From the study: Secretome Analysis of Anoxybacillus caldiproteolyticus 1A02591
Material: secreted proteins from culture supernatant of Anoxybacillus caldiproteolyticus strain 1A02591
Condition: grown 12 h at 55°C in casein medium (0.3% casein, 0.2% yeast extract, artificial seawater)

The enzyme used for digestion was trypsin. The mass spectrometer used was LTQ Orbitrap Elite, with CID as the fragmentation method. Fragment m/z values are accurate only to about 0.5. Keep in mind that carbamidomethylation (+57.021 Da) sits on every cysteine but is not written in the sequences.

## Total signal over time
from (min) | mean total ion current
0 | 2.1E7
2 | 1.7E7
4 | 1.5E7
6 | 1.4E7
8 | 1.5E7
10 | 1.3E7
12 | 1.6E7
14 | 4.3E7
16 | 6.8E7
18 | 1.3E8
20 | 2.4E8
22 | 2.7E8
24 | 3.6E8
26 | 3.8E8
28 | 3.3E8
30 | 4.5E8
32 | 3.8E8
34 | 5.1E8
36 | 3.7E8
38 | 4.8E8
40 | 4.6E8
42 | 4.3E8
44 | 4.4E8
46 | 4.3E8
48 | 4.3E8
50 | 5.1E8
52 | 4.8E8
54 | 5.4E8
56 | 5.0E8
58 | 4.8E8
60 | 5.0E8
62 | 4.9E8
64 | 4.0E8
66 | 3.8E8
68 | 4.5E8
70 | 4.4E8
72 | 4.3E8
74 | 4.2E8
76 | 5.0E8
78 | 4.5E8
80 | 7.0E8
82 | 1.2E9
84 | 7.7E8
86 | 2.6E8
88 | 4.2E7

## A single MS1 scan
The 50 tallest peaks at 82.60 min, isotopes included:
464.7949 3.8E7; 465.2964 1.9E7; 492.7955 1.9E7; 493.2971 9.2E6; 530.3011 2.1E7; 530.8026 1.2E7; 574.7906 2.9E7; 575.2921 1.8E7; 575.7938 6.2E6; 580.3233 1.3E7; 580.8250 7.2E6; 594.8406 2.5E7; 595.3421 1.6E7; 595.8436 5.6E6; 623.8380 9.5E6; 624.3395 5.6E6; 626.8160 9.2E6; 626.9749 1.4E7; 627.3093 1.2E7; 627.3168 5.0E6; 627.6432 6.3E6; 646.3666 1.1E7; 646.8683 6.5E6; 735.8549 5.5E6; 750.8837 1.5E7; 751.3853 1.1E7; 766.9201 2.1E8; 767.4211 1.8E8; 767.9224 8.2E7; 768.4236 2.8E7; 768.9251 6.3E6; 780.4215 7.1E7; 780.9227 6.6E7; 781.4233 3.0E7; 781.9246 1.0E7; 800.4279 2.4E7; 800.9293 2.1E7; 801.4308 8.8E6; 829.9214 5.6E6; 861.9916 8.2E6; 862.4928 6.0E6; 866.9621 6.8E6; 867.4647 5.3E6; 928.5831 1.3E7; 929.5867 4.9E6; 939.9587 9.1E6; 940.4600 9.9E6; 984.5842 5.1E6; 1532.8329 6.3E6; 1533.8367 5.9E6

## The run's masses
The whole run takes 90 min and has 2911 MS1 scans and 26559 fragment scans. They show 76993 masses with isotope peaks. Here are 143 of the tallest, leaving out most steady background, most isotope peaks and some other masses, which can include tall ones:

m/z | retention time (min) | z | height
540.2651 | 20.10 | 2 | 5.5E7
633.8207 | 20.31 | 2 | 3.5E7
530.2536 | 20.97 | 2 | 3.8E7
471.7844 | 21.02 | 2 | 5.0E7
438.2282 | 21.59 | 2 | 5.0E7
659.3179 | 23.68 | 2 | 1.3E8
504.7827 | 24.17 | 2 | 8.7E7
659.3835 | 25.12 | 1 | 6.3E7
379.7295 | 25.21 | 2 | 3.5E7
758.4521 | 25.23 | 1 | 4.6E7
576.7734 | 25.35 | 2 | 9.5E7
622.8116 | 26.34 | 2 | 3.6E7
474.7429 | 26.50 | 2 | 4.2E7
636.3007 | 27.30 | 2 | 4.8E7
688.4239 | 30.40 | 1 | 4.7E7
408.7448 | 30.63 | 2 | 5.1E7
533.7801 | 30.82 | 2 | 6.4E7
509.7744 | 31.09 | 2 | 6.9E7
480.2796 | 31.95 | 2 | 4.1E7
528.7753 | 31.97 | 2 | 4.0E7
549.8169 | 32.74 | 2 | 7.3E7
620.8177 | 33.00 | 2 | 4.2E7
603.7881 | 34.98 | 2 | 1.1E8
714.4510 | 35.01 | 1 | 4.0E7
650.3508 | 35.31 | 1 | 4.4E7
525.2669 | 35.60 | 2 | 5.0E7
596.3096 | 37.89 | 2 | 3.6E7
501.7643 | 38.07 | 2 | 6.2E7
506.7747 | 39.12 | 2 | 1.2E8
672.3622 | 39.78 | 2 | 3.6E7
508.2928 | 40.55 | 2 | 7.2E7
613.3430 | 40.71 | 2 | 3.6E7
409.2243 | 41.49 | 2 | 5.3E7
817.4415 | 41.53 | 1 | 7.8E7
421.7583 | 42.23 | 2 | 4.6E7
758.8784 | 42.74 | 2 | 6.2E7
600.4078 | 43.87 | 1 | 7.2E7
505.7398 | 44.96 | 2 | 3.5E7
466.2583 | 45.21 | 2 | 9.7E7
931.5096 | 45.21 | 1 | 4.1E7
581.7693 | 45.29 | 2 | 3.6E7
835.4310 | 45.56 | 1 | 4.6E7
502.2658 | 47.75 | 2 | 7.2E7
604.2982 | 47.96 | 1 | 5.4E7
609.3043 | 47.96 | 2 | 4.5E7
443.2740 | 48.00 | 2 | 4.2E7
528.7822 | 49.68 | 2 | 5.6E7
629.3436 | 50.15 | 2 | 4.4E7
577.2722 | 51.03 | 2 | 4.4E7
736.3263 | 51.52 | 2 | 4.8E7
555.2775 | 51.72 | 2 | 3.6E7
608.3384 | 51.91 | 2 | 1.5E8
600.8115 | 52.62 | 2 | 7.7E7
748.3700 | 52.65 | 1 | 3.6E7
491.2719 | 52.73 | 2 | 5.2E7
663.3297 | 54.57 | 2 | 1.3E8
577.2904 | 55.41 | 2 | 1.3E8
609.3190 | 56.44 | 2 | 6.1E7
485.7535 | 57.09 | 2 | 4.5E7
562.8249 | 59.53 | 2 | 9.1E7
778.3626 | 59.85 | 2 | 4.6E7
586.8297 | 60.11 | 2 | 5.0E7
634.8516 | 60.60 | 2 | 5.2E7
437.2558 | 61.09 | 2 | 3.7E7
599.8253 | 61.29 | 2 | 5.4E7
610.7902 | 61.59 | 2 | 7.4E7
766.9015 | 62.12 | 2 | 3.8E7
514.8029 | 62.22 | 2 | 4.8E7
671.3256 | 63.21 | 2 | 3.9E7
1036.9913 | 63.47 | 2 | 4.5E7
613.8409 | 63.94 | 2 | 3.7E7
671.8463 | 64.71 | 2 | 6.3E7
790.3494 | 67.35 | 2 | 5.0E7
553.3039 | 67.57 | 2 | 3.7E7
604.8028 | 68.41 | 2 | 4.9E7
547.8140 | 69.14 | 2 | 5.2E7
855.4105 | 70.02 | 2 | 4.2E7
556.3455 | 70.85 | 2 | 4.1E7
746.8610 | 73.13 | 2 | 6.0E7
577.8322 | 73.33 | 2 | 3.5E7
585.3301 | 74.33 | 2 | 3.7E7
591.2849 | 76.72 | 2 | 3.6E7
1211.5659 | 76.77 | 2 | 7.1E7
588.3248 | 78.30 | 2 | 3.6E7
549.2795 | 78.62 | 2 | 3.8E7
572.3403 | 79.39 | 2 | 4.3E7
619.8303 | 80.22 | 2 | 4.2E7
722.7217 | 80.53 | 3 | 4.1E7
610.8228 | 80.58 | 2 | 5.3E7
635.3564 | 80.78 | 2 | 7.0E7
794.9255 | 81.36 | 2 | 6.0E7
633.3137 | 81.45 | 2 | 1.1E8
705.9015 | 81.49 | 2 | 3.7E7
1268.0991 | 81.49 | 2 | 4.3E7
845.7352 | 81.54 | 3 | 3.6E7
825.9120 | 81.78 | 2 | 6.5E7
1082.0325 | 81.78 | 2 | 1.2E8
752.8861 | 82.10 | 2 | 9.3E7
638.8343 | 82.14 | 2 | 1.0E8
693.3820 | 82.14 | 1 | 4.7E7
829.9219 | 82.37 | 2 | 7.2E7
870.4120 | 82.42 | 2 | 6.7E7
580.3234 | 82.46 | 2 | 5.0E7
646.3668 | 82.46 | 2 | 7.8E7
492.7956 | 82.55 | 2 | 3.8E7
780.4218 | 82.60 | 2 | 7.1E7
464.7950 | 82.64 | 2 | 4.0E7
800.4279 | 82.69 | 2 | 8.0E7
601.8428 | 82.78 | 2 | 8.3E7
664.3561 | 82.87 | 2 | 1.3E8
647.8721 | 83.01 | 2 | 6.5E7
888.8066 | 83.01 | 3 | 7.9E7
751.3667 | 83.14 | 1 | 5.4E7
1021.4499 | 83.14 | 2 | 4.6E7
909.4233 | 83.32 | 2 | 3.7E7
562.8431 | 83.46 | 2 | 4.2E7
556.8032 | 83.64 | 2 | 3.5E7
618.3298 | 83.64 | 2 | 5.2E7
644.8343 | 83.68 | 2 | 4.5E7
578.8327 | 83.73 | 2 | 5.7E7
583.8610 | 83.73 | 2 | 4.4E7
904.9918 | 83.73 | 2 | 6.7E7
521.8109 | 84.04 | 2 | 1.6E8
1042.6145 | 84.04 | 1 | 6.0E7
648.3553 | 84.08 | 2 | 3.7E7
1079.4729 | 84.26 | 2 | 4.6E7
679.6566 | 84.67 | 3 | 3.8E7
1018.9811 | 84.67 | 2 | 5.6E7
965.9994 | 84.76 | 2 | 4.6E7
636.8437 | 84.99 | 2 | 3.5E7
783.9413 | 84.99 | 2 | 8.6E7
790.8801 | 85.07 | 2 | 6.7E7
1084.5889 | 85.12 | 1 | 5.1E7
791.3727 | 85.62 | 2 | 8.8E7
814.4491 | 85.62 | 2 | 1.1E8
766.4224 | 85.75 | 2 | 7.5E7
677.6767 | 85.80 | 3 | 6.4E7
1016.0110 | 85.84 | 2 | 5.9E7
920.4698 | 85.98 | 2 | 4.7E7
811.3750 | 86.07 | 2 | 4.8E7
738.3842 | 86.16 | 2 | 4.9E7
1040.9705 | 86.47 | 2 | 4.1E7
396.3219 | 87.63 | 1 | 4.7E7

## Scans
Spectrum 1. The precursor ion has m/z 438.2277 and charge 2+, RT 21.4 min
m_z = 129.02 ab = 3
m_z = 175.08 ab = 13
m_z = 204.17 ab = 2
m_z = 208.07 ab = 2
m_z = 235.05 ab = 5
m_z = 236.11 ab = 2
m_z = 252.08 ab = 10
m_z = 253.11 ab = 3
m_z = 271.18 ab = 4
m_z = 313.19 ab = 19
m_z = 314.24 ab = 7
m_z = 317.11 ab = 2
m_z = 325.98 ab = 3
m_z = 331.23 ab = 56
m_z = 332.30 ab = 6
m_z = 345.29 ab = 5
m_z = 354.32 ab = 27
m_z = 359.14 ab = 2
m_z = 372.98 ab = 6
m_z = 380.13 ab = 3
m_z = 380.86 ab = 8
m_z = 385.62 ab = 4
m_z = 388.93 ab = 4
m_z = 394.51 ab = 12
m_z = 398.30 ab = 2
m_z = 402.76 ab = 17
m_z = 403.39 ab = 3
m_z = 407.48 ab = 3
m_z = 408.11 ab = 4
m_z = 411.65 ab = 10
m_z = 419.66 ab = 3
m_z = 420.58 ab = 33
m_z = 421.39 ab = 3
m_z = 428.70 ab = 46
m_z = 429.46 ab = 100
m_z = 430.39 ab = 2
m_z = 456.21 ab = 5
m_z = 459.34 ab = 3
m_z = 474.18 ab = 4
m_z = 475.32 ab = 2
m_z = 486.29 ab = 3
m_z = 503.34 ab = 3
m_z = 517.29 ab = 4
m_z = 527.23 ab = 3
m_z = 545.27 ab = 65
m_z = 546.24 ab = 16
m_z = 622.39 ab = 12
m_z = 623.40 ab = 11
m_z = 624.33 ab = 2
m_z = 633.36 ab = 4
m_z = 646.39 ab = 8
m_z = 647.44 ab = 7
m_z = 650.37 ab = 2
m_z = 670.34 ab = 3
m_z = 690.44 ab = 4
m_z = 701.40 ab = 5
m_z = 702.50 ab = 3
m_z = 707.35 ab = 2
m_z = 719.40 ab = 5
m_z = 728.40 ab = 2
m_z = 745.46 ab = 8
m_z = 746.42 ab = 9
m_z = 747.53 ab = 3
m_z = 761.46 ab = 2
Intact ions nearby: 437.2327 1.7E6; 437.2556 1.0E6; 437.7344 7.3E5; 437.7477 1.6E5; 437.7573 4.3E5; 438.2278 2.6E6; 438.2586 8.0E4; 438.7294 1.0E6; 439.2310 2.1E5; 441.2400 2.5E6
Possible sequences:
* APGFGDRR	0.99
Annotation:
175.08 → y1
208.07 → b3-H2O
252.08 → y4^2+
313.19 → y2-H2O
331.23 → y2
354.32 → y6^2+
402.76 → y7^2+
429.46 → precursor-H2O^2+
486.29 → y4-NH3
503.34 → y4
527.23 → b6-H2O
545.27 → b6
546.24 → b6 isotope
633.36 → y5-NH3
650.37 → y5
701.40 → b7
702.50 → b7 isotope
707.35 → y6

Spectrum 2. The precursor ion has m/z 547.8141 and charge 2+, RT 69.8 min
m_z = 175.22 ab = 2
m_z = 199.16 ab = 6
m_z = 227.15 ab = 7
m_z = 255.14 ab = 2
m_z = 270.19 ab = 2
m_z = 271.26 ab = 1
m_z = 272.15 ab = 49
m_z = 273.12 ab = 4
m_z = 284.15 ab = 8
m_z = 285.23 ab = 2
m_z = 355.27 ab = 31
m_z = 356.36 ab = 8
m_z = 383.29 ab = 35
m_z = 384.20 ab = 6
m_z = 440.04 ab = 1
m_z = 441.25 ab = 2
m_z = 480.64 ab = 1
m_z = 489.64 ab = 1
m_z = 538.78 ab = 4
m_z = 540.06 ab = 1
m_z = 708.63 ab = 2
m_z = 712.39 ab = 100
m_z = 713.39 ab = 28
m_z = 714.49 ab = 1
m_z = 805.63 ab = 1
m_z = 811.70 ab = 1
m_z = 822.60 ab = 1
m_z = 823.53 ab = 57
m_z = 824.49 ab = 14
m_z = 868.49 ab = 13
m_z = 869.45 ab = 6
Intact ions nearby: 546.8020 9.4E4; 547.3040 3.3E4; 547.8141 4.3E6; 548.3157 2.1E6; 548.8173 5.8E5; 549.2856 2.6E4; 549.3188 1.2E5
Possible sequences:
* LIGVPVEDPR	0.99
Annotation:
175.22 → y1
199.16 → a2
227.15 → b2
272.15 → y2
284.15 → b3
355.27 → a4
383.29 → b4
384.20 → b4 isotope
538.78 → precursor-H2O^2+
712.39 → y6
713.39 → y6 isotope
823.53 → b8
824.49 → b8 isotope
868.49 → y8
869.45 → y8 isotope

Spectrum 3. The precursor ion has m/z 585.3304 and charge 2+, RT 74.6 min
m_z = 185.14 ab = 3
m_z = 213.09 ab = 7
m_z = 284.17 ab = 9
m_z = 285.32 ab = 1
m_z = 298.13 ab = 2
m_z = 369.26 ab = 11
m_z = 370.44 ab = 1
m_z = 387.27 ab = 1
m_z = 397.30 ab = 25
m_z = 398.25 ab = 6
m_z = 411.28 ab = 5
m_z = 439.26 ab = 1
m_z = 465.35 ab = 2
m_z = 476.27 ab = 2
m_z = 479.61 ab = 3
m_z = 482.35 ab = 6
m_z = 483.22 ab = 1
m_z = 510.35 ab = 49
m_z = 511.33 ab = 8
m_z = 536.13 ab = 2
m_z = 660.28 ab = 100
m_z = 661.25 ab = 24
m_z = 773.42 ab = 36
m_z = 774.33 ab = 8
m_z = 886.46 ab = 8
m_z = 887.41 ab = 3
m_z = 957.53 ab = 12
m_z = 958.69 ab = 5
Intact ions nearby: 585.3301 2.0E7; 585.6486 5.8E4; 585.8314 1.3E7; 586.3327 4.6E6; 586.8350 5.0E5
Possible sequences:
* VLAIIPSN(+0.98)GER	0.95
Annotation:
185.14 → a2
213.09 → b2
284.17 → b3
369.26 → a4
397.30 → b4
398.25 → b4 isotope
476.27 → y4
482.35 → a5
510.35 → b5
511.33 → b5 isotope
660.28 → y6
661.25 → y6 isotope
773.42 → y7
774.33 → y7 isotope
886.46 → y8
887.41 → y8 isotope
957.53 → y9
958.69 → y9 isotope

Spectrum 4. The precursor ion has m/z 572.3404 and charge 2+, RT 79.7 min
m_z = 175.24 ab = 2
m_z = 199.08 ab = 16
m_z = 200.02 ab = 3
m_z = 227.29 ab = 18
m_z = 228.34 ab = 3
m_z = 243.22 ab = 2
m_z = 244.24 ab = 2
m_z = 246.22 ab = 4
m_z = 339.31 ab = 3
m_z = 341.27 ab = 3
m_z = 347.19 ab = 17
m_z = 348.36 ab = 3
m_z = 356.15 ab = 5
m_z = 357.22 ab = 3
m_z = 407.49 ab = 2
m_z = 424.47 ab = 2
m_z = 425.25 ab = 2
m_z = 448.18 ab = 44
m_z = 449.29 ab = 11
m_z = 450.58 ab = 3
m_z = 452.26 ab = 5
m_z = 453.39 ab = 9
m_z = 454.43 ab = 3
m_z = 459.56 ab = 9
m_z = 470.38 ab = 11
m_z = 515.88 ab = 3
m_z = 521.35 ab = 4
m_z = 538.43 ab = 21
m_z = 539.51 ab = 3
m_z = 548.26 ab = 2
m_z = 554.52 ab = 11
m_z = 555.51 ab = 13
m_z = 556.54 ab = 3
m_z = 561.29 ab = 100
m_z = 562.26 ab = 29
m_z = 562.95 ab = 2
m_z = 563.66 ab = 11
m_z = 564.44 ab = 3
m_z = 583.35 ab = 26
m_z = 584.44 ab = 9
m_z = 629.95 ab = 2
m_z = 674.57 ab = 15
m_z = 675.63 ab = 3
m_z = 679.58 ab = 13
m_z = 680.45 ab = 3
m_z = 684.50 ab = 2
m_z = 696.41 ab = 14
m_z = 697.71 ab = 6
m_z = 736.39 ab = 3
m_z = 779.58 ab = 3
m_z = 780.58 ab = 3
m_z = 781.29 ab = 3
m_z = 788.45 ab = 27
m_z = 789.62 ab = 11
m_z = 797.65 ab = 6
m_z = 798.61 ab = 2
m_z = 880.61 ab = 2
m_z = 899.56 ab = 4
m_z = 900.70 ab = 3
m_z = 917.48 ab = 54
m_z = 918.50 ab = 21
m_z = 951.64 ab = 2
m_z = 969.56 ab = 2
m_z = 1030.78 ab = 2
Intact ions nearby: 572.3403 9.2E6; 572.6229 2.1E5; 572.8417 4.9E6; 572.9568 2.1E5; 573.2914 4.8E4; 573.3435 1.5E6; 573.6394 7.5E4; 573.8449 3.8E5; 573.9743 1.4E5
Possible sequences:
* LLENIITTAR	0.99
Annotation:
175.24 → y1
199.08 → a2
227.29 → b2
246.22 → y2
347.19 → y3
356.15 → b3
448.18 → y4
449.29 → y4 isotope
452.26 → b4-H2O
459.56 → y8^2+
470.38 → b4
515.88 → y9^2+
561.29 → y5
562.26 → y5 isotope
563.66 → precursor-H2O^2+
583.35 → b5
584.44 → b5 isotope
674.57 → y6
675.63 → y6 isotope
696.41 → b6
779.58 → b7-H2O
788.45 → y7
789.62 → y7 isotope
899.56 → y8-H2O
917.48 → y8
918.50 → y8 isotope
951.64 → b9-H2O
969.56 → b9

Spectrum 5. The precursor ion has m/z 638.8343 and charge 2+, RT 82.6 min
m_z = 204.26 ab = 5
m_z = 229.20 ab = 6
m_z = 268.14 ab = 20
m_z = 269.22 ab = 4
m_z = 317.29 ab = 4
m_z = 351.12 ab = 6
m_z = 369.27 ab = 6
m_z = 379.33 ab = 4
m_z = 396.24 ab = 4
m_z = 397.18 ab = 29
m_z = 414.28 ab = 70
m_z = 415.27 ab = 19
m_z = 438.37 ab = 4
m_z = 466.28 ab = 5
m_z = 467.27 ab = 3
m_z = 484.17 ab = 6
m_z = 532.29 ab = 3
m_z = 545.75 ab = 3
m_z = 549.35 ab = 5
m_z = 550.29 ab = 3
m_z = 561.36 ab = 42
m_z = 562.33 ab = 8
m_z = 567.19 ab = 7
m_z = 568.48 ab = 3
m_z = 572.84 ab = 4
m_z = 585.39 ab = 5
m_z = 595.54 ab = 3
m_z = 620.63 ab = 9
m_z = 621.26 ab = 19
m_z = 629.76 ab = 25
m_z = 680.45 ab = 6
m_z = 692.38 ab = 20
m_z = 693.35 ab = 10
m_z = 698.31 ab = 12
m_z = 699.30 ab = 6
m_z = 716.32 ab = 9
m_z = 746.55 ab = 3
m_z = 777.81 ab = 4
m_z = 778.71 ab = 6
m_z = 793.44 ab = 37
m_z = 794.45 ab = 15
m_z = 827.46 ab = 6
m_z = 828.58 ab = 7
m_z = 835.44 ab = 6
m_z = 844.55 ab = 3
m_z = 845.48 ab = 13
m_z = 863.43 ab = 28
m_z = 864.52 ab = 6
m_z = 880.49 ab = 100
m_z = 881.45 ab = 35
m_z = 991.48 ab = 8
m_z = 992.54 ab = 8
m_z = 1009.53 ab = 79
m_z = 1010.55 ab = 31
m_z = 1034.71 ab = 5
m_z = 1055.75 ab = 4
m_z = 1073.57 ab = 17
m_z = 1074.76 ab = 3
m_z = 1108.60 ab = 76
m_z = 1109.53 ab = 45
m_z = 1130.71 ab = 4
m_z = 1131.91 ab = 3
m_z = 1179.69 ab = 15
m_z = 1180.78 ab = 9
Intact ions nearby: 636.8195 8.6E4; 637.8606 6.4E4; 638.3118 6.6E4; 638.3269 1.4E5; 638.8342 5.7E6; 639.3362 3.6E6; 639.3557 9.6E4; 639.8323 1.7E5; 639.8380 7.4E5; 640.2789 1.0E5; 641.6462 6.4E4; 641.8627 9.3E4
Possible sequences:
* PAVESTMFPLGK	0.99
Annotation:
204.26 → y2
268.14 → b3
317.29 → y3
369.27 → a4
379.33 → b4-H2O
396.24 → y4-H2O
397.18 → b4
414.28 → y4
415.27 → y4 isotope
466.28 → b5-H2O
484.17 → b5
561.36 → y5
562.33 → y5 isotope
585.39 → b6
629.76 → precursor-H2O^2+
692.38 → y6
693.35 → y6 isotope
698.31 → b7-H2O
699.30 → b7-H2O isotope
716.32 → b7
793.44 → y7
794.45 → y7 isotope
835.44 → a8
845.48 → b8-H2O
863.43 → b8
864.52 → b8 isotope
880.49 → y8
881.45 → y8 isotope
991.48 → y9-H2O
1009.53 → y9
1010.55 → y9 isotope
1073.57 → b10
1074.76 → b10 isotope
1108.60 → y10
1109.53 → y10 isotope
1130.71 → b11
1179.69 → y11
1180.78 → y11 isotope

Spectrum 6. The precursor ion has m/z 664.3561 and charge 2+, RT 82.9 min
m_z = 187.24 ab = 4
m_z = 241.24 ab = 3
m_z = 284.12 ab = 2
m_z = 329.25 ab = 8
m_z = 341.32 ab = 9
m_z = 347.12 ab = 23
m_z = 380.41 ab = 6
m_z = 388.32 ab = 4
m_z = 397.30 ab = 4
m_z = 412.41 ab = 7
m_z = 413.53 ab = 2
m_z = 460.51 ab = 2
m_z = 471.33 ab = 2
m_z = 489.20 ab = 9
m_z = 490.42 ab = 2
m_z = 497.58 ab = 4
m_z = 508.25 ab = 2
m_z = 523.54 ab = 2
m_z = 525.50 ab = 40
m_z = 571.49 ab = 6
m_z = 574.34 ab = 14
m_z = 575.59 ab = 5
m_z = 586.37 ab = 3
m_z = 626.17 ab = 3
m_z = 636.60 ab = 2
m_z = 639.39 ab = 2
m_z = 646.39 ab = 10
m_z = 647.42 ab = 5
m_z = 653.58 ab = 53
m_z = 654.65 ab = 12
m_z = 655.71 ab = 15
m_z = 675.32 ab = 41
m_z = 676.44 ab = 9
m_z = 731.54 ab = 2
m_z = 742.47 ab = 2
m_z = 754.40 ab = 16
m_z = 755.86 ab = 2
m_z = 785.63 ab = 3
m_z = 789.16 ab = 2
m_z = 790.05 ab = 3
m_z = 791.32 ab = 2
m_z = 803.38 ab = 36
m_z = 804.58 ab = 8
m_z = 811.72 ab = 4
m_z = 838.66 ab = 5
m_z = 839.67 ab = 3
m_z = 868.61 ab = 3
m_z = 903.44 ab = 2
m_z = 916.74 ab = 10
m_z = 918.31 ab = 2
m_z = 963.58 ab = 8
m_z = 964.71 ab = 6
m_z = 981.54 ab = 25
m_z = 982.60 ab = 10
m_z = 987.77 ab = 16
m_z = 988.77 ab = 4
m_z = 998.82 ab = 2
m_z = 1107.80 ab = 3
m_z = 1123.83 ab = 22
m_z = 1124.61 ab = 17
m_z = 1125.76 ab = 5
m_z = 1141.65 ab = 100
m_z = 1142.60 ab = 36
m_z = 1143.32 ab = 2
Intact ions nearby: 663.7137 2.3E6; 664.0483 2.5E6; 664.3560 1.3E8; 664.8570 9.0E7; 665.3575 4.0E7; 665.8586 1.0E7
Possible sequences:
* VLQALQTGGLCPA	0.99
Annotation:
187.24 → y2
329.25 → y3-H2O
341.32 → b3
347.12 → y3
412.41 → b4
413.53 → b4 isotope
508.25 → b5-NH3
525.50 → b5
574.34 → y6
653.58 → b6
654.65 → b6 isotope
655.71 → precursor-H2O^2+
675.32 → y7
676.44 → y7 isotope
754.40 → b7
803.38 → y8
804.58 → y8 isotope
811.72 → b8
868.61 → b9
916.74 → y9
963.58 → b10-H2O
981.54 → b10
982.60 → b10 isotope
987.77 → y10
988.77 → y10 isotope
1123.83 → b11-H2O
1141.65 → b11
1142.60 → b11 isotope

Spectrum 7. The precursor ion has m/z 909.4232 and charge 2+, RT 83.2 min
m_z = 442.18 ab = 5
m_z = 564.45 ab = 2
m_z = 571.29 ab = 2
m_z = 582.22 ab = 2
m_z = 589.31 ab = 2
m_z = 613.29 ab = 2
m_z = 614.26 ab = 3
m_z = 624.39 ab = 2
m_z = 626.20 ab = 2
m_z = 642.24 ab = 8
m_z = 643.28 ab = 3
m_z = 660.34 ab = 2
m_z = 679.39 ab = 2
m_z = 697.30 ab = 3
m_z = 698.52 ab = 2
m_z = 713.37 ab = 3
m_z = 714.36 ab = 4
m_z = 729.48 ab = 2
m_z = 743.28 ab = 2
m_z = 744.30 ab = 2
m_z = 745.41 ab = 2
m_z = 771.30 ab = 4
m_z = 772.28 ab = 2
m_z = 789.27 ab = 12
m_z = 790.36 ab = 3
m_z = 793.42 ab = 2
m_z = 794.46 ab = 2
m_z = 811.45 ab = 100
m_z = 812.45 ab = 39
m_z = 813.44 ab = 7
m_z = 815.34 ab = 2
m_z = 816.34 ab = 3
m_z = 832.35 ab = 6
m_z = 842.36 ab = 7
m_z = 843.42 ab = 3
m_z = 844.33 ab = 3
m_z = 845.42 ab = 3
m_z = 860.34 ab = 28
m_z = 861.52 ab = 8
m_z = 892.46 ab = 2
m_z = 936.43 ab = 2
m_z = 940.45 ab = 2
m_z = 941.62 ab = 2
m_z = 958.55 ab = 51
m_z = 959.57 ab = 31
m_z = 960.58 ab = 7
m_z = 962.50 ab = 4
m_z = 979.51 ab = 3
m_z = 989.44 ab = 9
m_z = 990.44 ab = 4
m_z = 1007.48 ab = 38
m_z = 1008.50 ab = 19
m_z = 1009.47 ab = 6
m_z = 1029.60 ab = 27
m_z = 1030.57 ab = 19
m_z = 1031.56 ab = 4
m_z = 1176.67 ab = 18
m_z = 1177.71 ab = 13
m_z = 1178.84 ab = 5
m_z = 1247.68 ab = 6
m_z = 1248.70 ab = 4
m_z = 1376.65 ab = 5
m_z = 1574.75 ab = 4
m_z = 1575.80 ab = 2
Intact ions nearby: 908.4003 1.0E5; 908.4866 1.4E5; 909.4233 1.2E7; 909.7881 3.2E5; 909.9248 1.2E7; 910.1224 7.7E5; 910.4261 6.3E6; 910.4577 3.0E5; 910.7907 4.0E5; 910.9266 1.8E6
Possible sequences:
* YYDEAFAFPTGNPTPK	0.99
Annotation:
442.18 → b3
571.29 → b4
613.29 → y6
614.26 → a5
642.24 → b5
643.28 → b5 isotope
697.30 → y7-NH3
714.36 → y7
771.30 → b6-H2O
789.27 → b6
790.36 → b6 isotope
793.42 → y8-H2O
811.45 → y8
812.45 → y8 isotope
832.35 → a7
842.36 → b7-H2O
843.42 → b7-H2O isotope
860.34 → b7
861.52 → b7 isotope
958.55 → y9
959.57 → y9 isotope
979.51 → a8
989.44 → b8-H2O
1007.48 → b8
1008.50 → b8 isotope
1029.60 → y10
1030.57 → y10 isotope
1176.67 → y11
1177.71 → y11 isotope
1247.68 → y12
1248.70 → y12 isotope
1574.75 → b14
1575.80 → b14 isotope

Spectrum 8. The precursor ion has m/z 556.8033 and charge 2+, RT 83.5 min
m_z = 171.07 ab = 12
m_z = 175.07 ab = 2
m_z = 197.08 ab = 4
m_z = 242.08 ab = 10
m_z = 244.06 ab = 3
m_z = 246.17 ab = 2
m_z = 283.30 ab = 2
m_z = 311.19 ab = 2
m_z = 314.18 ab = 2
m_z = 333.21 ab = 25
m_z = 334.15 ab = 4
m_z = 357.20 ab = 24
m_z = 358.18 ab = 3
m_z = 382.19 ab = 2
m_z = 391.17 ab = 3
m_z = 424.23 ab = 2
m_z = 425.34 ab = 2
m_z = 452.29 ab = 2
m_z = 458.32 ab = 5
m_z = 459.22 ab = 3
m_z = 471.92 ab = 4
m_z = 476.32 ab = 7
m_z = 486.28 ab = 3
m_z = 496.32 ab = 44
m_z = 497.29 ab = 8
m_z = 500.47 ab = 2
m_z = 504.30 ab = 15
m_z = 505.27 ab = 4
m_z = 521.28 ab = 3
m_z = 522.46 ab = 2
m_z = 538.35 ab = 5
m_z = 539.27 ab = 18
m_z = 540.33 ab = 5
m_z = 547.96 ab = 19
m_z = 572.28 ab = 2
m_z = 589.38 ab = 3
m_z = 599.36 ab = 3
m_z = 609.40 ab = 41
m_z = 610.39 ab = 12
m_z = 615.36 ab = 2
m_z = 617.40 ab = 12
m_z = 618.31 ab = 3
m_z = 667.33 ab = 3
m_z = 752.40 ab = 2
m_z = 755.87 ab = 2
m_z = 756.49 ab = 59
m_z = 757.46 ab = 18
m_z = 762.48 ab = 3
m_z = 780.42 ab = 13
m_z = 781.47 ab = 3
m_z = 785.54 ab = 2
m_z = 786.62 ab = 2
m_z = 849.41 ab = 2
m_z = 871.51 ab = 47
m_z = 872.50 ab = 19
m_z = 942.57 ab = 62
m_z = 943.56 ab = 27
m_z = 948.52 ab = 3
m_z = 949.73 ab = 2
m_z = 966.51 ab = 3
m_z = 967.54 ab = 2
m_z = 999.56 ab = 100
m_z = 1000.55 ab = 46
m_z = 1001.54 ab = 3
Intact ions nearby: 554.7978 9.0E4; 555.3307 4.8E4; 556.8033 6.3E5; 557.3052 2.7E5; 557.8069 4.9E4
Possible sequences:
* IGADFLYSVK	0.99
Annotation:
171.07 → b2
242.08 → b3
246.17 → y2
333.21 → y3
357.20 → b4
358.18 → b4 isotope
471.92 → y8^2+
476.32 → a5
486.28 → b5-H2O
496.32 → y4
497.29 → y4 isotope
500.47 → y9^2+
504.30 → b5
505.27 → b5 isotope
547.96 → precursor-H2O^2+
589.38 → a6
599.36 → b6-H2O
609.40 → y5
610.39 → y5 isotope
617.40 → b6
618.31 → b6 isotope
752.40 → a7
756.49 → y6
757.46 → y6 isotope
762.48 → b7-H2O
780.42 → b7
781.47 → b7 isotope
849.41 → b8-H2O
871.51 → y7
872.50 → y7 isotope
942.57 → y8
943.56 → y8 isotope
948.52 → b9-H2O
966.51 → b9
967.54 → b9 isotope
999.56 → y9
1000.55 → y9 isotope

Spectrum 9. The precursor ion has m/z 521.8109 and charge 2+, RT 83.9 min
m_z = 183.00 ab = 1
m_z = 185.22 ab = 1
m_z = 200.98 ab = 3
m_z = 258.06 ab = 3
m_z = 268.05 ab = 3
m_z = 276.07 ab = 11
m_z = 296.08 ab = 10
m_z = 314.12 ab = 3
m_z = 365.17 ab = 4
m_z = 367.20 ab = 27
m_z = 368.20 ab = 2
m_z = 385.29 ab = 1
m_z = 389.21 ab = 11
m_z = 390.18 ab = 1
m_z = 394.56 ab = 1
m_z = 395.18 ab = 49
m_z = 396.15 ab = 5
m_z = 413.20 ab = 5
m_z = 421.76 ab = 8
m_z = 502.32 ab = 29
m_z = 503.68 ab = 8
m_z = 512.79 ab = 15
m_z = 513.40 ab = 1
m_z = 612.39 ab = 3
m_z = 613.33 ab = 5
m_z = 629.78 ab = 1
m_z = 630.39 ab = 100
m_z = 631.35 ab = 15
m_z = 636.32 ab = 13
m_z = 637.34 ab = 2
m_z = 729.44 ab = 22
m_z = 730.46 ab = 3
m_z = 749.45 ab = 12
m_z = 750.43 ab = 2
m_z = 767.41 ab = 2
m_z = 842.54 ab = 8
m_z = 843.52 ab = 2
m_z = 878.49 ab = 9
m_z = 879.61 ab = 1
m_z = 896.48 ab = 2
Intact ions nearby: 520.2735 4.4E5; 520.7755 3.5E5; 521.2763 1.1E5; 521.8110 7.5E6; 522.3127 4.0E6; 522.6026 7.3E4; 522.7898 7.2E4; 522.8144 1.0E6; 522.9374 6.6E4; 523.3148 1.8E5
Possible sequences:
* EALVQLLEK	0.99
Annotation:
200.98 → b2
258.06 → y2-H2O
276.07 → y2
296.08 → b3-H2O
314.12 → b3
365.17 → y6^2+
389.21 → y3
390.18 → y3 isotope
395.18 → b4-H2O
396.15 → b4-H2O isotope
413.20 → b4
421.76 → y7^2+
502.32 → y4
512.79 → precursor-H2O^2+
612.39 → y5-H2O
613.33 → y5-NH3
630.39 → y5
631.35 → y5 isotope
636.32 → b6-H2O
729.44 → y6
730.46 → y6 isotope
749.45 → b7-H2O
767.41 → b7
842.54 → y7
843.52 → y7 isotope
878.49 → b8-H2O

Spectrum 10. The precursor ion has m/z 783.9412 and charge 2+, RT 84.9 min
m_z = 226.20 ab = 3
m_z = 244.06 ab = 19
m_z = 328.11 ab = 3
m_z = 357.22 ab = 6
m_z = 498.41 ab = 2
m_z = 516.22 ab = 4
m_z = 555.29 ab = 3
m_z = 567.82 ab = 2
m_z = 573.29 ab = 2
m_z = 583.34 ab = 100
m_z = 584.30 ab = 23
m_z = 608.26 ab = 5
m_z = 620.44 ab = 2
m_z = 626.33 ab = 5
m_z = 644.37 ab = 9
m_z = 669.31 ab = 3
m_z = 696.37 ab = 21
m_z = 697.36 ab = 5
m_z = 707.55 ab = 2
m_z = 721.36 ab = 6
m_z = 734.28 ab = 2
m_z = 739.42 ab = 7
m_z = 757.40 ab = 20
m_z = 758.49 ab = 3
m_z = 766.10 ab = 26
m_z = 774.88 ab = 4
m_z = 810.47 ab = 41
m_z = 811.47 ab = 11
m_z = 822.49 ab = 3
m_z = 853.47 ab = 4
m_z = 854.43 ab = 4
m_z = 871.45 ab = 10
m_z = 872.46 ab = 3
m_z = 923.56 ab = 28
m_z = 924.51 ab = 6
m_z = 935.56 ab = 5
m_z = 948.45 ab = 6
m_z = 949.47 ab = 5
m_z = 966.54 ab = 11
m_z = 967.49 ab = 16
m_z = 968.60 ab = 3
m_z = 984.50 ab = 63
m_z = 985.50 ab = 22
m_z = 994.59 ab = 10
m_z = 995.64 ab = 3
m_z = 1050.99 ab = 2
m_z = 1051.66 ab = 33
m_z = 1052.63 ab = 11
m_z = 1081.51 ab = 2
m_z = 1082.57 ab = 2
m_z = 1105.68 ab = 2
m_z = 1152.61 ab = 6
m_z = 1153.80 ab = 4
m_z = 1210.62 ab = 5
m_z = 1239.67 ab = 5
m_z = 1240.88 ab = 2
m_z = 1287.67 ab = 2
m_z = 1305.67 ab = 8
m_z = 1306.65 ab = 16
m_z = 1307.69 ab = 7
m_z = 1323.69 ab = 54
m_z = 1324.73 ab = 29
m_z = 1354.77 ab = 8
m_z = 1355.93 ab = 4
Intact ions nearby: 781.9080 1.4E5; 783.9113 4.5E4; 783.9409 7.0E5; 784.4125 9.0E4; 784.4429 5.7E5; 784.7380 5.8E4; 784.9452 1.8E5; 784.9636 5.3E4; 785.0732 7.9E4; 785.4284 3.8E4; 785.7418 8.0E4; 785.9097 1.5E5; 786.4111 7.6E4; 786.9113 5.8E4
Possible sequences:
* VLDSTGALNLPEIPK	0.99
Annotation:
226.20 → y2-H2O
244.06 → y2
328.11 → b3
357.22 → y3
516.22 → b5
555.29 → b6-H2O
573.29 → b6
583.34 → y5
584.30 → y5 isotope
620.44 → y12^2+
626.33 → b7-H2O
644.37 → b7
696.37 → y6
697.36 → y6 isotope
739.42 → b8-H2O
757.40 → b8
758.49 → b8 isotope
810.47 → y7
811.47 → y7 isotope
853.47 → b9-H2O
854.43 → b9-NH3
871.45 → b9
872.46 → b9 isotope
923.56 → y8
924.51 → y8 isotope
966.54 → b10-H2O
967.49 → b10-NH3
968.60 → b10-NH3 isotope
984.50 → b10
985.50 → b10 isotope
994.59 → y9
995.64 → y9 isotope
1051.66 → y10
1052.63 → y10 isotope
1081.51 → b11
1152.61 → y11
1153.80 → y11 isotope
1210.62 → b12
1239.67 → y12
1305.67 → b13-H2O
1306.65 → b13-NH3
1307.69 → b13-NH3 isotope
1323.69 → b13
1324.73 → b13 isotope
1354.77 → y13
1355.93 → y13 isotope

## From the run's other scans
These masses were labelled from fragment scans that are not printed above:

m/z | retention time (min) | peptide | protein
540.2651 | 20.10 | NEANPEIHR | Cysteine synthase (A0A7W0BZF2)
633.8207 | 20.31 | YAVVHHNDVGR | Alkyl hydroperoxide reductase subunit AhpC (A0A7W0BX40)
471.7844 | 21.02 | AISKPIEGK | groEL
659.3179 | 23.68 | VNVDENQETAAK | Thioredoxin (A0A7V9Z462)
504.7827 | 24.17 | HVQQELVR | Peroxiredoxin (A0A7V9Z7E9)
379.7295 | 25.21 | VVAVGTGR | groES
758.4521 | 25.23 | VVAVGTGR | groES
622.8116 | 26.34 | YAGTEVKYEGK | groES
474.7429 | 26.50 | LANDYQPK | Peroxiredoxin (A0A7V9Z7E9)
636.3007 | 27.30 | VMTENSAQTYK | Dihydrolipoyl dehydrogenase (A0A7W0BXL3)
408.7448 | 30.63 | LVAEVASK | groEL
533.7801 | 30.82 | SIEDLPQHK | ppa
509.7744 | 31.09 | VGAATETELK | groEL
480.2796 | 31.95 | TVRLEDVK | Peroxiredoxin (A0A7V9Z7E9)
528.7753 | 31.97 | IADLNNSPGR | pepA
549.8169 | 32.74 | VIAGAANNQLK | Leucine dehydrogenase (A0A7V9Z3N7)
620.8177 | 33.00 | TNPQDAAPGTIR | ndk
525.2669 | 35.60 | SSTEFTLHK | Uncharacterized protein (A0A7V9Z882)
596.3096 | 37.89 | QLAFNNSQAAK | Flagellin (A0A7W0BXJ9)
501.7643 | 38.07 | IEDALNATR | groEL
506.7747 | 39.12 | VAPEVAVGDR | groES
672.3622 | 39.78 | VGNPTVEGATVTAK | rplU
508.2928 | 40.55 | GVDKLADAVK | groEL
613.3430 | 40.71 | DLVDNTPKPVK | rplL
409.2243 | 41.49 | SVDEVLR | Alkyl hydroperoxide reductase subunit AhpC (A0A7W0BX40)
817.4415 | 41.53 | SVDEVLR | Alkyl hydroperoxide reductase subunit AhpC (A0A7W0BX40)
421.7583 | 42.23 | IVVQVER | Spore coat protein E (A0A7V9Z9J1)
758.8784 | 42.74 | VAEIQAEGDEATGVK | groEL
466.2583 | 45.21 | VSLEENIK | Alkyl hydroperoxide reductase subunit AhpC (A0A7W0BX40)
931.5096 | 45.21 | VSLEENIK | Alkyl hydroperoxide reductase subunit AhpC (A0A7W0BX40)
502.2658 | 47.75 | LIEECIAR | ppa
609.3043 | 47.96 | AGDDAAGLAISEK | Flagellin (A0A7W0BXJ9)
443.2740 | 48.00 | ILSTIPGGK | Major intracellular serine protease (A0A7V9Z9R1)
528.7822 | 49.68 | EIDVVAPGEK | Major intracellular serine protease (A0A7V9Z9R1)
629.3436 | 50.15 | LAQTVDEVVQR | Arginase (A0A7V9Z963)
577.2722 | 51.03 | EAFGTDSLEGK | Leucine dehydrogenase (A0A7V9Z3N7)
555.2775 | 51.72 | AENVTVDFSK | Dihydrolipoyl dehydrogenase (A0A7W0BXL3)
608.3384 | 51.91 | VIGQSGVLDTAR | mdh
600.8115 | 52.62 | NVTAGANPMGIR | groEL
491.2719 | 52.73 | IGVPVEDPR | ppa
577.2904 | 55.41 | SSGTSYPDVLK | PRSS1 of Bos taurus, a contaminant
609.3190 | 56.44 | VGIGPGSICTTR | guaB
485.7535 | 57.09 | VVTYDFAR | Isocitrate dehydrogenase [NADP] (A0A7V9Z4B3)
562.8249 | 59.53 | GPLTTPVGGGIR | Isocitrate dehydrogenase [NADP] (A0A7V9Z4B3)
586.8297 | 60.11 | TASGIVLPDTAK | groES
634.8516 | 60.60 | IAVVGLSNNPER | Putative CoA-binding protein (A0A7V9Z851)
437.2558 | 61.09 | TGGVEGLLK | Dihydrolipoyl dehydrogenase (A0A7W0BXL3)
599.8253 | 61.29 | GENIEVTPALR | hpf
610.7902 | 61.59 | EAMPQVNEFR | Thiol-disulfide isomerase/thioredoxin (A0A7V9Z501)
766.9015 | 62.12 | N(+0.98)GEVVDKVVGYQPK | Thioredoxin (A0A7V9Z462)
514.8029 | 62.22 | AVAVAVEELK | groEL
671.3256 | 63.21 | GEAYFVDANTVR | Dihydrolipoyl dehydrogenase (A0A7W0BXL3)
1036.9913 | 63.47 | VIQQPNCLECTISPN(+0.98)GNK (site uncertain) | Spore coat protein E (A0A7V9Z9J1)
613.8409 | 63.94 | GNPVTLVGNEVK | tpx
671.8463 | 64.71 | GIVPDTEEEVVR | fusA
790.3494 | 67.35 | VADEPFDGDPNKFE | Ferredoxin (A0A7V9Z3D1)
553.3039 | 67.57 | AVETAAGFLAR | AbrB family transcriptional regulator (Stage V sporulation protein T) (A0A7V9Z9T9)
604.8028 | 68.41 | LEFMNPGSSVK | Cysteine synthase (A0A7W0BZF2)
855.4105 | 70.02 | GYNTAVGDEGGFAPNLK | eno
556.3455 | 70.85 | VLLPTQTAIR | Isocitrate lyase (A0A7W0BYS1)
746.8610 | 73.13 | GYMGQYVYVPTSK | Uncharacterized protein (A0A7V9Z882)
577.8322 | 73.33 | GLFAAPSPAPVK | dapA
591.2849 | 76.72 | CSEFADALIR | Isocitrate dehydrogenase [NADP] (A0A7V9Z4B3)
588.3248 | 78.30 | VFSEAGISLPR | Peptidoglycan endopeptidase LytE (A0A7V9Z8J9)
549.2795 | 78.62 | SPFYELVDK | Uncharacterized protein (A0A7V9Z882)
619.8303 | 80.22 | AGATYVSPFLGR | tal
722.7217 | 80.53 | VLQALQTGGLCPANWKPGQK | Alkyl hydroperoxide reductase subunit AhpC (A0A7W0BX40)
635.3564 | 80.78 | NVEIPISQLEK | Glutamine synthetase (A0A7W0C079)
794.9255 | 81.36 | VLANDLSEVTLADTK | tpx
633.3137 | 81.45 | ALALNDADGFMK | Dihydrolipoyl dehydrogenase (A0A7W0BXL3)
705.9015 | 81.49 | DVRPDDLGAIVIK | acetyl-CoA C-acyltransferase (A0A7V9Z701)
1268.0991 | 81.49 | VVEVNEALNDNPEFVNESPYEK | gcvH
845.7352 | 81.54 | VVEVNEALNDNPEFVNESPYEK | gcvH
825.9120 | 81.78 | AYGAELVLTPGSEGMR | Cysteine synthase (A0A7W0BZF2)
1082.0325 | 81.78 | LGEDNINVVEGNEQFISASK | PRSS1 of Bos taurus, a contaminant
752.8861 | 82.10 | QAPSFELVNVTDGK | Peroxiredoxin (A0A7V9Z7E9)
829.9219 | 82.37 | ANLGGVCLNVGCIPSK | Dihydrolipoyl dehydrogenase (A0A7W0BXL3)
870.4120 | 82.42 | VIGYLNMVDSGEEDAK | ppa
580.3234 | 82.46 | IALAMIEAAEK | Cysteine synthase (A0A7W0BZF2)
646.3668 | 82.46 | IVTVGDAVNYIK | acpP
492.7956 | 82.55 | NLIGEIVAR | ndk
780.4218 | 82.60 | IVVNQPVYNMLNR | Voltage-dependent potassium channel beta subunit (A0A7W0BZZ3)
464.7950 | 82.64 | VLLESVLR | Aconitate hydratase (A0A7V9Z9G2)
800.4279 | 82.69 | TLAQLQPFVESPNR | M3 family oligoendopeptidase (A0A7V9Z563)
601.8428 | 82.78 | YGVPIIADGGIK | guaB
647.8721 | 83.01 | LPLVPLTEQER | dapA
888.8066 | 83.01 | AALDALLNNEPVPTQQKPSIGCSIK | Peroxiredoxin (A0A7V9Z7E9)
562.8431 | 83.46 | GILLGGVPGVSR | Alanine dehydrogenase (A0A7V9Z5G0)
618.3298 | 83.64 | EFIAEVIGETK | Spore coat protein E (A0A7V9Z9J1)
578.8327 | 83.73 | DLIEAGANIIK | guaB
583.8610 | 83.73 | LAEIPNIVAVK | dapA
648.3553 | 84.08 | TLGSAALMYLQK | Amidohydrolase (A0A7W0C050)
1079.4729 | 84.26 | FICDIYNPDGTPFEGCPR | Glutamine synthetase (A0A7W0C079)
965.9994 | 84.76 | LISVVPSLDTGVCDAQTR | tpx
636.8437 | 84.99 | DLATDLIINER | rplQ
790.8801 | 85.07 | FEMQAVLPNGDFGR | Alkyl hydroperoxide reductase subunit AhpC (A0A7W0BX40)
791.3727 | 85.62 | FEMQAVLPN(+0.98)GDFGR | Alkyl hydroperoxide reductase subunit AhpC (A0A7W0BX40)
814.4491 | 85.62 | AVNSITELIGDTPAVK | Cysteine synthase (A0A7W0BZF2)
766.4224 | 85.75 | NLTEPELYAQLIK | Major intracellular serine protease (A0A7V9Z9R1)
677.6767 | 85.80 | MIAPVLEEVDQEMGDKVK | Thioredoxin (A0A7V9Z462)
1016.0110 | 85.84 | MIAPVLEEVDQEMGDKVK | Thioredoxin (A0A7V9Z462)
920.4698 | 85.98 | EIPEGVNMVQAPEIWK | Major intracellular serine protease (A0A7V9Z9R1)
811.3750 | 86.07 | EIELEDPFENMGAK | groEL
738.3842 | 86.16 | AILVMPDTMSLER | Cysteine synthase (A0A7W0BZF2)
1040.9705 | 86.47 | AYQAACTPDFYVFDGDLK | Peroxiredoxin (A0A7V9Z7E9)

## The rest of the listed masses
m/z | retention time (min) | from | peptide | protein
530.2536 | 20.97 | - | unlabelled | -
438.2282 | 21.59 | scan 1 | APGFGDRR | groEL
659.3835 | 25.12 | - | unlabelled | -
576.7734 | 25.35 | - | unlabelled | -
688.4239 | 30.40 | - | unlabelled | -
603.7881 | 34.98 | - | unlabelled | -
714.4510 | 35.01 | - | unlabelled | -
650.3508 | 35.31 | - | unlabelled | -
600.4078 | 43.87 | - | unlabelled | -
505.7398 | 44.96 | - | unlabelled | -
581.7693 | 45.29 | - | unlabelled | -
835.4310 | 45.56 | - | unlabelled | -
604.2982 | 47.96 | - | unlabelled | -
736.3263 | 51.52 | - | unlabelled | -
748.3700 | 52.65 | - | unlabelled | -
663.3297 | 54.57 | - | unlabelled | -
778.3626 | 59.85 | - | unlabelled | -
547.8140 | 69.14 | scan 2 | LIGVPVEDPR | ppa
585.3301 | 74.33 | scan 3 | VLAIIPSN(+0.98)GER | Cysteine synthase (A0A7W0BZF2)
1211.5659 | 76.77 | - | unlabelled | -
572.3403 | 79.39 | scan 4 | LLENIITTAR | Spore germination protein (A0A7V9ZAC4)
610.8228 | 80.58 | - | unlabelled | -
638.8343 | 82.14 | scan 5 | PAVESTMFPLGK | Peroxiredoxin (A0A7V9Z7E9)
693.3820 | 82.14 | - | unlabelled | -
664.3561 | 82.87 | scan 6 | VLQALQTGGLCPA | Alkyl hydroperoxide reductase subunit AhpC (A0A7W0BX40)
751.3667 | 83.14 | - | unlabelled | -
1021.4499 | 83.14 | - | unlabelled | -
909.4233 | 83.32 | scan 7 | YYDEAFAFPTGNPTPK | M3 family oligoendopeptidase (A0A7V9Z563)
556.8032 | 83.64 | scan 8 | IGADFLYSVK | fusA
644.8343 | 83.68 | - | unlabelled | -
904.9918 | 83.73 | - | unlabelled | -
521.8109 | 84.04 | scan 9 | EALVQLLEK | Thioredoxin (A0A7V9Z462)
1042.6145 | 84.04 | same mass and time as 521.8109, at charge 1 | EALVQLLEK | Thioredoxin (A0A7V9Z462)
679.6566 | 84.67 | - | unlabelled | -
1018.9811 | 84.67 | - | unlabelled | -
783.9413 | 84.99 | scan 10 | VLDSTGALNLPEIPK | Dihydrolipoyl dehydrogenase (A0A7W0BXL3)
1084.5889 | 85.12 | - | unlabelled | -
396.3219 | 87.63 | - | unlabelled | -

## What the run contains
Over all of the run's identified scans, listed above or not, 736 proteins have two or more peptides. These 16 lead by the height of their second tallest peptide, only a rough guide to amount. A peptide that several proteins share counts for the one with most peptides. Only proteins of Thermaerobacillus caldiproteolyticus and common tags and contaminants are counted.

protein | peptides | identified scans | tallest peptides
Thioredoxin (HNR31_000484, A0A7V9Z462, Thermaerobacillus caldiproteolyticus) | 13 | 44 | 1.6E8 1.3E8 6.4E7
Serine protease 1 (PRSS1, P00760, Bos taurus), a common contaminant | 23 | 57 | 1.3E8 1.2E8 8.3E7
Alkyl hydroperoxide reductase subunit AhpC (HNR31_000931, A0A7W0BX40, Thermaerobacillus caldiproteolyticus) | 26 | 114 | 1.3E8 9.7E7 8.8E7
Peroxiredoxin (HNR31_002113, A0A7V9Z7E9, Thermaerobacillus caldiproteolyticus) | 29 | 90 | 1.0E8 9.3E7 8.7E7
Dihydrolipoyl dehydrogenase (HNR31_000918, A0A7W0BXL3, Thermaerobacillus caldiproteolyticus) | 41 | 164 | 1.1E8 8.6E7 7.2E7
Chaperonin GroEL (groEL, A0A7V9ZA54, Thermaerobacillus caldiproteolyticus) | 51 | 205 | 2.1E8 7.7E7 7.2E7
Inorganic pyrophosphatase (ppa, A0A7V9Z377, Thermaerobacillus caldiproteolyticus) | 15 | 71 | 7.2E7 6.7E7 6.4E7
Cysteine synthase (HNR31_003544, A0A7W0BZF2, Thermaerobacillus caldiproteolyticus) | 28 | 112 | 1.1E8 6.5E7 5.5E7
Inosine-5'-monophosphate dehydrogenase (guaB, A0A7V9ZA86, Thermaerobacillus caldiproteolyticus) | 35 | 81 | 8.3E7 6.1E7 5.7E7
Major intracellular serine protease (HNR31_003402, A0A7V9Z9R1, Thermaerobacillus caldiproteolyticus) | 32 | 93 | 7.5E7 5.6E7 4.7E7
Uncharacterized protein (HNR31_002583, A0A7V9Z882, Thermaerobacillus caldiproteolyticus) | 10 | 39 | 6.0E7 5.0E7 3.8E7
Co-chaperonin GroES (groES, A0A7V9ZA58, Thermaerobacillus caldiproteolyticus) | 13 | 38 | 1.2E8 5.0E7 3.6E7
Spore coat protein E (HNR31_003393, A0A7V9Z9J1, Thermaerobacillus caldiproteolyticus) | 11 | 48 | 5.2E7 4.6E7 4.5E7
Glutamine synthetase (HNR31_003263, A0A7W0C079, Thermaerobacillus caldiproteolyticus) | 21 | 44 | 7.0E7 4.6E7 2.9E7
Thiol peroxidase (tpx, A0A7V9Z4D3, Thermaerobacillus caldiproteolyticus) | 11 | 30 | 6.0E7 4.6E7 3.7E7
Isocitrate dehydrogenase [NADP] (HNR31_000536, A0A7V9Z4B3, Thermaerobacillus caldiproteolyticus) | 39 | 117 | 9.1E7 4.5E7 3.6E7